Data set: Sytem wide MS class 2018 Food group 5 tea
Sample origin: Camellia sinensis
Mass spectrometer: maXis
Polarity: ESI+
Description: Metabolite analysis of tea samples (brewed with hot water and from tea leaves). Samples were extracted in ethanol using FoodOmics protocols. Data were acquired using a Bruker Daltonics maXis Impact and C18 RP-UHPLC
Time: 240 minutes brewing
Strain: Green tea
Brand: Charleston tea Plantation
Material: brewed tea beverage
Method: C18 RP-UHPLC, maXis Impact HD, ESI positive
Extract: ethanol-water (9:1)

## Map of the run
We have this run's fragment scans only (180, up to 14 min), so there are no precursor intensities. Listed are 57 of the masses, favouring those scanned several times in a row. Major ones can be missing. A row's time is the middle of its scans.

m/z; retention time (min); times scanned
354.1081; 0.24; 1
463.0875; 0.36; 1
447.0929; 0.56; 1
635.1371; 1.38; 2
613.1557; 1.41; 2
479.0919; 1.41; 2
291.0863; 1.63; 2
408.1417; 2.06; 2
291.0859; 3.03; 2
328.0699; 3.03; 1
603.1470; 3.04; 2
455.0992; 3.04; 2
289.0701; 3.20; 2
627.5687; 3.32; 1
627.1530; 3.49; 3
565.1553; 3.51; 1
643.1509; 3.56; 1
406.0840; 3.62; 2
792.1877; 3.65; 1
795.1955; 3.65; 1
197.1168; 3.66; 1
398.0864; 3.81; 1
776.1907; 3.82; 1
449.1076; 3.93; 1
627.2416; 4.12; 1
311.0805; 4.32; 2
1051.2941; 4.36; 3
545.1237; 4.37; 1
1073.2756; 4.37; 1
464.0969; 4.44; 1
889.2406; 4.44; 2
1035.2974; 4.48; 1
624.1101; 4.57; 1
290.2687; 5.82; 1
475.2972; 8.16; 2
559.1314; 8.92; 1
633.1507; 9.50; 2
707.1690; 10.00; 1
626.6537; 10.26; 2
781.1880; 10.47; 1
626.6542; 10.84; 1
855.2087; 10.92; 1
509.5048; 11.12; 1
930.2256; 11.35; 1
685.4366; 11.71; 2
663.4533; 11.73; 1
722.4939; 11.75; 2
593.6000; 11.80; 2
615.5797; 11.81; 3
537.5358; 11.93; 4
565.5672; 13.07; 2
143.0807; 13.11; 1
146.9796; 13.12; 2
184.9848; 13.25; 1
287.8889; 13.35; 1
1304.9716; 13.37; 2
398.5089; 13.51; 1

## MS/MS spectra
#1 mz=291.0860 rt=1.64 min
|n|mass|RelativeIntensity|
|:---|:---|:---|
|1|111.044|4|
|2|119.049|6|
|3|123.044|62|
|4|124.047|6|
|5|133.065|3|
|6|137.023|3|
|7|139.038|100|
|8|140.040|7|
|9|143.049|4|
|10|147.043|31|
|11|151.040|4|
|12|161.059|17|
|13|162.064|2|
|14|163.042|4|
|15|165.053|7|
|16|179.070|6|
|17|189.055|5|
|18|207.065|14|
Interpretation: C15H14O6, seen as [M+H]+. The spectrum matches epicatechin, c1(O)cc(O)c2c(c1)OC(c1ccc(O)c(O)c1)C(O)C2 (MSI level 2). Alternative with the same formula: 3`,4,4`,5,7-Pentahydroxyflavan (Oc1cc(O)c2c(c1)OC(c1ccc(O)c(O)c1)CC2O). Class: Phenylpropanoids and polyketides / Flavonoids.
Fragment ions: 207.065 = C11H11O4+ | 189.055 = C11H9O3+ | 179.070 = C10H11O3+ | 165.053 = C9H9O3+ | 161.059 = C10H9O2+ | 147.043 = C9H7O2+ | 143.049 = C10H7O+ | 139.038 = C7H7O3+ | 137.023 = C7H5O3+ | 133.065 = C9H9O+ | 123.044 = C7H7O2+ | 119.049 = C8H7O+ | 111.044 = C6H7O2+

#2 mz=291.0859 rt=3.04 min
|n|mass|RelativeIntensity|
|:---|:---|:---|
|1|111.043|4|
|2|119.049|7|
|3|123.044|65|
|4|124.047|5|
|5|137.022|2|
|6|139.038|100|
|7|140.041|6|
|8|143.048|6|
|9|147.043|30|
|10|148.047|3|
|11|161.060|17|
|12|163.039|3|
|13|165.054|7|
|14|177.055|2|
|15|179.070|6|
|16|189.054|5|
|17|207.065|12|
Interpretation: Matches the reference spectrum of epicatechin. Formula C15H14O6, ion [M+H]+, structure Oc1cc(O)c2c(c1)OC(c1ccc(O)c(O)c1)C(O)C2. The isomer 3`,4,4`,5,7-Pentahydroxyflavan (Oc1cc(O)c2c(c1)OC(c1ccc(O)c(O)c1)CC2O) fits about as well. (Phenylpropanoids and polyketides > Flavonoids).
Fragment ions: 207.065 = C11H11O4+ | 189.054 = C11H9O3+ | 179.070 = C10H11O3+ | 177.055 = C10H9O3+ | 165.054 = C9H9O3+ | 163.039 = C9H7O3+ | 161.060 = C10H9O2+ | 147.043 = C9H7O2+ | 143.048 = C10H7O+ | 139.038 = C7H7O3+ | 137.022 = C7H5O3+ | 123.044 = C7H7O2+ | 119.049 = C8H7O+ | 111.043 = C6H7O2+

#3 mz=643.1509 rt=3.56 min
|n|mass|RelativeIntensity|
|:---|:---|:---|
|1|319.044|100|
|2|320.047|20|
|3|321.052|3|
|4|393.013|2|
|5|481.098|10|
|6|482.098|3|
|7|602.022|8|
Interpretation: Myricetin 3,3'-digalactoside, O=c1c(OC2OC(CO)C(O)C(O)C2O)c(-c2cc(O)c(O)c(OC3OC(CO)C(O)C(O)C3O)c2)oc2cc(O)cc(O)c12 or a close isomer (C27H30O18, [M+H]+). Estimated probability 0.94. Likely class: Flavonoids.
Fragment ions: 481.098 = C21H21O13+ | 319.044 = C15H11O8+

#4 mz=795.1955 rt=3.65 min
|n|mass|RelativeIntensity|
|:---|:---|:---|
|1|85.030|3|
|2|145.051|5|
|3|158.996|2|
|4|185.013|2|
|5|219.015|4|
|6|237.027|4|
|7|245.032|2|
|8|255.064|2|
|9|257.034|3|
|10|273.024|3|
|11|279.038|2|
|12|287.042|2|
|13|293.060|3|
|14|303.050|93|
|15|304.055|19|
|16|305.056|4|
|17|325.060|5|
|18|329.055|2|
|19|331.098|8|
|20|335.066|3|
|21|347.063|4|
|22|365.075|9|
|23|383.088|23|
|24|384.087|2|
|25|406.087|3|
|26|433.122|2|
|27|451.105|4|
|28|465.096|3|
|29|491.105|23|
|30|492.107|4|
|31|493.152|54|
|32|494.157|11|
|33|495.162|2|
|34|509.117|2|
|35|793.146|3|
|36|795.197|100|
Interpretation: C33H40NaO21+; most likely C33H40O21 as [M+Na]+. No structure assigned. Estimated probability 0.96. Likely class: Flavonoids.
Structure candidates for C33H40O21 [M+Na]+, most likely first: quercetin-3-O-glc-1-3-rham-1-6-glucoside, CC1OC(OCC2OC(Oc3c(-c4ccc(O)c(O)c4)oc4cc(O)cc(O)c4c3=O)C(O)C(O)C2O)C(O)C(OC2OC(CO)C(O)C(O)C2O)C1O (11%) | Quercetin 3-O-glucosylrutinoside, CC1OC(OCC2OC(Oc3c(-c4ccc(O)c(O)c4)oc4cc(O)cc(O)c4c3=O)C(O)C(O)C2O)C(O)C(O)C1OC1OC(CO)C(O)C(O)C1O (4%) | other (85%)
Fragment ions: 795.197 = precursor | 491.105 = C12H27O20+ | 331.098 = C12H20NaO9+ | 303.050 = C15H11O7+

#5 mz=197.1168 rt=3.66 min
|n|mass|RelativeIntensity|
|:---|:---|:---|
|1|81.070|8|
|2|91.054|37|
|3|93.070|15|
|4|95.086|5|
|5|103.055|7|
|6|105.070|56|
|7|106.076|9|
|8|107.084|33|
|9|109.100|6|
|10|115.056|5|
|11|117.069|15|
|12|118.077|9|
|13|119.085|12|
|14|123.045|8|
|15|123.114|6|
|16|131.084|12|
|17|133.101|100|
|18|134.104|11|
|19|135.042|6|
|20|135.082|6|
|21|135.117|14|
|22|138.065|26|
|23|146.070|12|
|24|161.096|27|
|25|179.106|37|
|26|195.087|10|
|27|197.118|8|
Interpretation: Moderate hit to Loliolide, CC1(C)CC(O)CC2(C)OC(=O)C=C12; C11H16O3 as [M+H]+. The formula is firmer than the structure. Compound class: Organoheterocyclic compounds > Benzofurans.
Fragment ions: 197.118 = precursor | 179.106 = C11H15O2+ | 161.096 = C11H13O+ | 135.117 = C10H15+ | 133.101 = C10H13+ | 131.084 = C10H11+ | 119.085 = C9H11+ | 117.069 = C9H9+ | 109.100 = C8H13+ | 107.084 = C8H11+ | 105.070 = C8H9+ | 95.086 = C7H11+ | 93.070 = C7H9+ | 91.054 = C7H7+ | 81.070 = C6H9+

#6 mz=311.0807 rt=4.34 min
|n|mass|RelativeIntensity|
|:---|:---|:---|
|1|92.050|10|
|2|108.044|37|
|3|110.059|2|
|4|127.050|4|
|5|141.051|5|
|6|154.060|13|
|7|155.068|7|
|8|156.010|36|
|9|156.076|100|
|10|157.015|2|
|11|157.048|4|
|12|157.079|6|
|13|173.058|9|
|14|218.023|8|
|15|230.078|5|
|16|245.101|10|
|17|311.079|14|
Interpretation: Likely Sulfadimethoxine, COc1cc(NS(=O)(=O)c2ccc(N)cc2)nc(OC)n1 (C12H14N4O4S, [M+H]+). Estimated probability 0.79. Likely class: Benzene and substituted derivatives.
Structure candidates for C12H14N4O4S [M+H]+, most likely first: Sulfadimethoxine, COc1cc(NS(=O)(=O)c2ccc(N)cc2)nc(OC)n1 (79%) | sulphamoprine, COc1cc(OC)nc(NS(=O)(=O)c2ccc(N)cc2)n1 (9%) | Sulfadoxine, COc1ncnc(NS(=O)(=O)c2ccc(N)cc2)c1OC (5%) | other (7%)
Fragment ions: 311.079 = precursor | 245.101 = C12H13N4O2+ | 218.023 = C6H8N3O4S+ from *S(=O)(=O)Nc1cc(OC)nc(OC)n1 | 156.076 = C6H10N3O2+ from *Nc1cc(OC)nc(OC)n1 | 156.010 = C6H6NO2S+ from *S(=O)(=O)c1ccc(N)cc1 | 154.060 = C6H8N3O2+ from *Nc1cc(OC)nc(OC)n1 | 108.044 = C6H6NO+ | 92.050 = C6H6N+ from *c1ccc(N)cc1

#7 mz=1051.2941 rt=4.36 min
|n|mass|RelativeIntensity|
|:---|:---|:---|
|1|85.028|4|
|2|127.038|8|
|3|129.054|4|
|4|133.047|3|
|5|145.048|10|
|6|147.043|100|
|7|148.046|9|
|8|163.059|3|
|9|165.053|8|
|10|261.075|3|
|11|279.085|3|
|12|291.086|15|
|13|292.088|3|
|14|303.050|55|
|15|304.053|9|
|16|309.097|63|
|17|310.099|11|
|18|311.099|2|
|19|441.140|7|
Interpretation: C47H55O27+; most likely C47H54O27 as [M+H]+. No structure assigned. Estimated probability 0.97. Likely class: Flavonoids.
Structure candidates for C47H54O27 [M+H]+, most likely first: Camelliquercetiside A, CC1OC(OCC2OC(Oc3c(-c4ccc(O)c(O)c4)oc4cc(O)cc(O)c4c3=O)C(OC(=O)C=Cc3ccc(O)cc3)C(OC3OCC(O)C(O)C3O)C2O)C(O)C(OC2OC(CO)C(O)C(O)C2O)C1O (11%) | other (89%)
Fragment ions: 309.097 = C15H17O7+ | 303.050 = C15H11O7+ | 291.086 = C15H15O6+ | 165.053 = C9H9O3+ | 147.043 = C9H7O2+ | 145.048 = C6H9O4+ | 129.054 = C6H9O3+ | 127.038 = C6H7O3+ | 85.028 = C4H5O2+

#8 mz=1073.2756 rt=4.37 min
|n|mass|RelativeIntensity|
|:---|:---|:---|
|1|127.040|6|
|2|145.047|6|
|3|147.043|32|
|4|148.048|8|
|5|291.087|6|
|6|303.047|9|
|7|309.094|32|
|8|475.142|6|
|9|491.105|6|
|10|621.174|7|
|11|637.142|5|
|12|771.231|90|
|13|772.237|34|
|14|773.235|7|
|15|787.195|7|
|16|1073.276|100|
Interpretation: Appears at about the same time as scan 7, and together they fit one molecule, C47H54O27, as [M+H]+ there and [M+Na]+ here. So this ion is probably C47H54NaO27+.
Structure candidates for C47H54O27 [M+Na]+, most likely first: Camelliquercetiside A, CC1OC(OCC2OC(Oc3c(-c4ccc(O)c(O)c4)oc4cc(O)cc(O)c4c3=O)C(OC(=O)C=Cc3ccc(O)cc3)C(OC3OCC(O)C(O)C3O)C2O)C(O)C(OC2OC(CO)C(O)C(O)C2O)C1O (13%) | other (87%)
Fragment ions: 1073.276 = precursor | 291.087 = C15H15O6+ | 147.043 = C9H7O2+ | 145.047 = C4H10NaO4+

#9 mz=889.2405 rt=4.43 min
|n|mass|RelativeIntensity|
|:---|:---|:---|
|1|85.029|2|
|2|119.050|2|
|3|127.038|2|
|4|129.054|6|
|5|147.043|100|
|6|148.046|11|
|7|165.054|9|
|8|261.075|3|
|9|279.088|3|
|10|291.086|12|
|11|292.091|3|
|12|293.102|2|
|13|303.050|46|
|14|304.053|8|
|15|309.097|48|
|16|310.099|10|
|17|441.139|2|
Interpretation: C41H44O22, seen as [M+H]+. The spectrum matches camelliquercetiside C, CC1OC(OCC2OC(Oc3c(-c4ccc(O)c(O)c4)oc4cc(O)cc(O)c4c3=O)C(OC(=O)C=Cc3ccc(O)cc3)C(OC3OCC(O)C(O)C3O)C2O)C(O)C(O)C1O (MSI level 2). No standard was run, so an isomer is possible. (Phenylpropanoids and polyketides / Flavonoids).
Fragment ions: 441.139 = C20H25O11+ | 309.097 = C15H17O7+ | 303.050 = C15H11O7+ | 293.102 = C15H17O6+ | 291.086 = C15H15O6+ | 165.054 = C9H9O3+ | 147.043 = C9H7O2+ | 129.054 = C6H9O3+ | 127.038 = C6H7O3+

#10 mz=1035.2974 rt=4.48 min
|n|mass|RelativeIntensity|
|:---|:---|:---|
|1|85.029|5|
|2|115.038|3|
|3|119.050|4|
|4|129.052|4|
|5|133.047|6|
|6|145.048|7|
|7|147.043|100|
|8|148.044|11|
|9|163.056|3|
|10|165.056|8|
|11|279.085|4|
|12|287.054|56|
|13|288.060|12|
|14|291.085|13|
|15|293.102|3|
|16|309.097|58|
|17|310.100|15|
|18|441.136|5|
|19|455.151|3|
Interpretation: [M+H]+ of C47H54O26; a weak lead is CC1OC(OCC2OC(Oc3c(-c4ccc(O)cc4)oc4cc(O)cc(O)c4c3=O)C(OC(=O)C=Cc3ccc(O)cc3)C(OC3OCC(O)C(O)C3O)C2O)C(O)C(OC2OC(CO)C(O)C(O)C2O)C1O or something close to it. Estimated probability 0.53. Likely class: Flavonoids.
Structure candidates for C47H54O26 [M+H]+, most likely first: CC1OC(OCC2OC(Oc3c(-c4ccc(O)cc4)oc4cc(O)cc(O)c4c3=O)C(OC(=O)C=Cc3ccc(O)cc3)C(OC3OCC(O)C(O)C3O)C2O)C(O)C(OC2OC(CO)C(O)C(O)C2O)C1O (40%) | CC1OC(OCC2OC(Oc3c(-c4ccc(O)cc4)oc4cc(O)cc(O)c4c3=O)C(OC(=O)C=Cc3ccc(O)cc3)C(OC3OC(CO)C(O)C(O)C3O)C2O)C(O)C(OC2OCC(O)C(O)C2O)C1O (in silico) (4%) | other (56%)
Fragment ions: 441.136 = C20H25O11+ | 309.097 = C15H17O7+ | 291.085 = C15H15O6+ | 287.054 = C15H11O6+ | 147.043 = C9H7O2+ | 85.029 = C4H5O2+

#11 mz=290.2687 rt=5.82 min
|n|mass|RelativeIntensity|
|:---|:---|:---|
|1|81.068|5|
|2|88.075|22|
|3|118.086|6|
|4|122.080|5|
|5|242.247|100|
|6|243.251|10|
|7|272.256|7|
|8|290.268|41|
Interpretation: C16H36NO3+; most likely C16H35NO3 as [M+H]+. No structure assigned. Estimated probability 0.81. Likely class: Organonitrogen compounds.
Structure candidates for C16H35NO3 [M+H]+, most likely first: N,N-bis(2-hydroxyethyl)dodecan-1-amine oxide, CCCCCCCCCCCC[N+]([O-])(CCO)CCO (46%) | other (54%)
Fragment ions: 290.268 = precursor | 272.256 = C16H34NO2+ | 242.247 = C15H32NO+ | 122.080 = C4H12NO3+ | 118.086 = C5H12NO2+ | 88.075 = C4H10NO+ | 81.068 = C6H9+

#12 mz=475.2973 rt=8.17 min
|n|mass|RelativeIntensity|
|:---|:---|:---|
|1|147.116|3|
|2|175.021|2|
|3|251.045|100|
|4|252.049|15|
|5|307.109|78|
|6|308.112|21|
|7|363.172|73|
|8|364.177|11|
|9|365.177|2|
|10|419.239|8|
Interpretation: C28H44O4P+; most likely C28H43O4P as [M+H]+. No structure assigned. Estimated probability 0.90. Likely class: Organic phosphoric acids and derivatives.
Fragment ions: 363.172 = C20H28O4P+ | 307.109 = C16H20O4P+ | 251.045 = C12H12O4P+

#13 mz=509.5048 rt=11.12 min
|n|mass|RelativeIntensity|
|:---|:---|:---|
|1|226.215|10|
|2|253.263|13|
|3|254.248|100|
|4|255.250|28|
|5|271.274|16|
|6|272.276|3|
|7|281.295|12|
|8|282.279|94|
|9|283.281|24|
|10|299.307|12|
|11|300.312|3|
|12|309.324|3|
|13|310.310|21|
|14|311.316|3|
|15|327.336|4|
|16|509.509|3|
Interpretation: [M+H]+ of C32H64N2O2; a weak lead is N-[2-(tetradecanoylamino)ethyl]hexadecanamide, CCCCCCCCCCCCCCCC(=O)NCCNC(=O)CCCCCCCCCCCCC or something close to it. Estimated probability 0.50. Likely class: Fatty Acyls.
Fragment ions: 310.310 = C20H40NO+ | 282.279 = C18H36NO+ | 281.295 = C18H37N2+ | 271.274 = C16H35N2O+ | 254.248 = C16H32NO+ | 253.263 = C16H33N2+ | 226.215 = C14H28NO+

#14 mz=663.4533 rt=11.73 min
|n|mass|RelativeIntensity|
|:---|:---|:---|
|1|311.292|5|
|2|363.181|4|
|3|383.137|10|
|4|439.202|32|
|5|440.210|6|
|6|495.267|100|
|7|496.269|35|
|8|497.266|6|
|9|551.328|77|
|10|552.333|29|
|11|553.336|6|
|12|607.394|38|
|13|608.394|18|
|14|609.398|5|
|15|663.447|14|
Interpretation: Level 2: Tris(2,4-di-tert-butylphenyl)phosphate | C42H63O4P | [M+H]+ | CC(C)(C)c1ccc(OP(=O)(Oc2ccc(C(C)(C)C)cc2C(C)(C)C)Oc2ccc(C(C)(C)C)cc2C(C)(C)C)c(C(C)(C)C)c1. Belongs to Organic phosphoric acids and derivatives.
Fragment ions: 663.447 = precursor | 608.394 = C38H57O4P+• | 551.328 = C34H48O4P+ | 495.267 = C30H40O4P+ | 439.202 = C26H32O4P+ | 383.137 = C22H24O4P+

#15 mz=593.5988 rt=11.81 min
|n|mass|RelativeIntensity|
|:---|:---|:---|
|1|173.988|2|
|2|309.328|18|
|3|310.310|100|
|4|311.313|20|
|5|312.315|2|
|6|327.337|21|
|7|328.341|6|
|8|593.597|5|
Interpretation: [M+H]+ of C38H76N2O2; a weak lead is CCCCCCCCCCCCCCCCCC(=O)NCCNC(=O)CCCCCCCCCCCCCCCCC or something close to it. A better scan would help confirm this. Estimated probability 0.60.
Fragment ions: 593.597 = precursor | 327.337 = C20H43N2O+ | 310.310 = C20H40NO+

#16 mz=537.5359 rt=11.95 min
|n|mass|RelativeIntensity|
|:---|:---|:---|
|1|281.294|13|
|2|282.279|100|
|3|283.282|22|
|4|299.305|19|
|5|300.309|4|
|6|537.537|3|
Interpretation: [M+H]+ of C34H68N2O2; a weak lead is N-[2-(hexadecanoylamino)ethyl]hexadecanamide, CCCCCCCCCCCCCCCC(=O)NCCNC(=O)CCCCCCCCCCCCCCC or something close to it. Estimated probability 0.68. Likely class: Fatty Acyls.
Fragment ions: 537.537 = precursor | 299.305 = C18H39N2O+ | 282.279 = C18H36NO+ | 281.294 = C18H37N2+

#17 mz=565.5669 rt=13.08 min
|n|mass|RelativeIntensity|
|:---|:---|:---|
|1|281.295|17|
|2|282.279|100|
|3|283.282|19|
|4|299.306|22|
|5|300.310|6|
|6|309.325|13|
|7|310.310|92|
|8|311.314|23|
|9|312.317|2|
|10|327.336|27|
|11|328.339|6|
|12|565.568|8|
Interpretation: [M+H]+ of C36H72N2O2; probably N-[2-(hexadecanoylamino)ethyl]octadecanamide, CCCCCCCCCCCCCCCCCC(=O)NCCNC(=O)CCCCCCCCCCCCCCC or a near isomer. Estimated probability 0.73. Likely class: Fatty Acyls.
Fragment ions: 565.568 = precursor | 327.336 = C20H43N2O+ | 310.310 = C20H40NO+ | 309.325 = C20H41N2+ | 299.306 = C18H39N2O+ | 282.279 = C18H36NO+ | 281.295 = C18H37N2+

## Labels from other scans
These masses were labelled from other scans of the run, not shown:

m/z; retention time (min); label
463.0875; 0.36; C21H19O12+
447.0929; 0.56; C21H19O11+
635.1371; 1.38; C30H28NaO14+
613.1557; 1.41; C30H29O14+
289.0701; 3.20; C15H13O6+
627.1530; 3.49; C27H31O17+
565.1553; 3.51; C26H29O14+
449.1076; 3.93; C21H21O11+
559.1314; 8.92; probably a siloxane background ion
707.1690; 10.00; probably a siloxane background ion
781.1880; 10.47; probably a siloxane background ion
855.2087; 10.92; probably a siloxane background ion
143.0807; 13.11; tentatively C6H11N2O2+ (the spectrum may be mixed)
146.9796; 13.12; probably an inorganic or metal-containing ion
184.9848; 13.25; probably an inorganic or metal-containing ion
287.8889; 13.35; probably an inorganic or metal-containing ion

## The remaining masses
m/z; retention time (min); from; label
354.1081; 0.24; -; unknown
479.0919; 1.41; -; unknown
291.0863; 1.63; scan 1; putatively epicatechin or an isomer, C15H14O6 [M+H]+
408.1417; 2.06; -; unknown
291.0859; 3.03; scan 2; putatively epicatechin or an isomer, C15H14O6 [M+H]+
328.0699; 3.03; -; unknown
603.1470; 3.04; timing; probably [2M+Na]+ of the molecule that gives 291.0859 (putatively epicatechin or an isomer)
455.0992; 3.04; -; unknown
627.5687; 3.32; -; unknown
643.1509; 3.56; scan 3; Myricetin 3,3'-digalactoside or an isomer, C27H30O18 [M+H]+
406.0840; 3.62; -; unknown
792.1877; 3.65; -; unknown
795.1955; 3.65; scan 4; probably C33H40O21 [M+Na]+
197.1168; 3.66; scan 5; tentatively Loliolide or an isomer, C11H16O3 [M+H]+
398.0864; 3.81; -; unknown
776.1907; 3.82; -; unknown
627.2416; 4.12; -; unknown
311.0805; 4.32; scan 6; likely Sulfadimethoxine, C12H14N4O4S [M+H]+, often an added standard
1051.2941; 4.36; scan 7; probably C47H54O27 [M+H]+
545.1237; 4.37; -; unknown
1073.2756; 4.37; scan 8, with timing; probably [M+Na]+ of the molecule that gives 1051.2941 (C47H54O27)
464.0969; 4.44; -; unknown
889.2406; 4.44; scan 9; putatively camelliquercetiside C or an isomer, C41H44O22 [M+H]+
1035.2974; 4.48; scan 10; tentatively CC1OC(OCC2OC(Oc3c(-c4ccc(O)cc4)oc4cc(O)cc(O)c4c3=O)C(OC(=O)C=Cc3ccc(O)cc3)C(OC3OCC(O)C(O)C3O)C2O)C(O)C(OC2OC(CO)C(O)C(O)C2O)C1O or an isomer, C47H54O26 [M+H]+
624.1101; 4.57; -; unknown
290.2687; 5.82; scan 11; probably C16H35NO3 [M+H]+
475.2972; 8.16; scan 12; probably C28H43O4P [M+H]+
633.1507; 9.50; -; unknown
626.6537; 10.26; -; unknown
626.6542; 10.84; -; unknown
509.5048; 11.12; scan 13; tentatively N-[2-(tetradecanoylamino)ethyl]hexadecanamide or an isomer, C32H64N2O2 [M+H]+, usually a lab contaminant
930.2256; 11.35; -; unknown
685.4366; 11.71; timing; probably [M+Na]+ of the molecule that gives 663.4533 (putatively Tris(2,4-di-tert-butylphenyl)phosphate), usually a lab contaminant
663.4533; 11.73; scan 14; putatively Tris(2,4-di-tert-butylphenyl)phosphate, C42H63O4P [M+H]+, usually a lab contaminant
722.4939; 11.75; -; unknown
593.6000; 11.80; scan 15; tentatively CCCCCCCCCCCCCCCCCC(=O)NCCNC(=O)CCCCCCCCCCCCCCCCC or an isomer, C38H76N2O2 [M+H]+, usually a lab contaminant
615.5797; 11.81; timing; probably [M+Na]+ of the molecule that gives 593.6000 (C38H76N2O2), usually a lab contaminant
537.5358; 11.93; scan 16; tentatively N-[2-(hexadecanoylamino)ethyl]hexadecanamide or an isomer, C34H68N2O2 [M+H]+, usually a lab contaminant
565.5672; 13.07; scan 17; likely N-[2-(hexadecanoylamino)ethyl]octadecanamide or an isomer, C36H72N2O2 [M+H]+, usually a lab contaminant
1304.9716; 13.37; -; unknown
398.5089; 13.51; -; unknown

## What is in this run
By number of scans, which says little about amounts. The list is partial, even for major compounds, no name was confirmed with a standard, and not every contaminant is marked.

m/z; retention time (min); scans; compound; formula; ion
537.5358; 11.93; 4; tentatively N-[2-(hexadecanoylamino)ethyl]hexadecanamide or an isomer, usually a lab contaminant; C34H68N2O2; [M+H]+
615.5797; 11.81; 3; tentatively CCCCCCCCCCCCCCCCCC(=O)NCCNC(=O)CCCCCCCCCCCCCCCCC or an isomer, usually a lab contaminant; C38H76N2O2; probably [M+Na]+
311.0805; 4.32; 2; likely Sulfadimethoxine, often an added standard; C12H14N4O4S; [M+H]+
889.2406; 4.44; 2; putatively camelliquercetiside C or an isomer; C41H44O22; [M+H]+
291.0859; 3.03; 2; putatively epicatechin or an isomer; C15H14O6; [M+H]+
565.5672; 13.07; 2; likely N-[2-(hexadecanoylamino)ethyl]octadecanamide or an isomer, usually a lab contaminant; C36H72N2O2; [M+H]+
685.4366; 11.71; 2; putatively Tris(2,4-di-tert-butylphenyl)phosphate, usually a lab contaminant; C42H63O4P; probably [M+Na]+
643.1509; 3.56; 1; Myricetin 3,3'-digalactoside or an isomer; C27H30O18; [M+H]+
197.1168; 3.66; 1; tentatively Loliolide or an isomer; C11H16O3; [M+H]+
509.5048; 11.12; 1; tentatively N-[2-(tetradecanoylamino)ethyl]hexadecanamide or an isomer, usually a lab contaminant; C32H64N2O2; [M+H]+
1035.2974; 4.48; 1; tentatively CC1OC(OCC2OC(Oc3c(-c4ccc(O)cc4)oc4cc(O)cc(O)c4c3=O)C(OC(=O)C=Cc3ccc(O)cc3)C(OC3OCC(O)C(O)C3O)C2O)C(O)C(OC2OC(CO)C(O)C(O)C2O)C1O or an isomer; C47H54O26; [M+H]+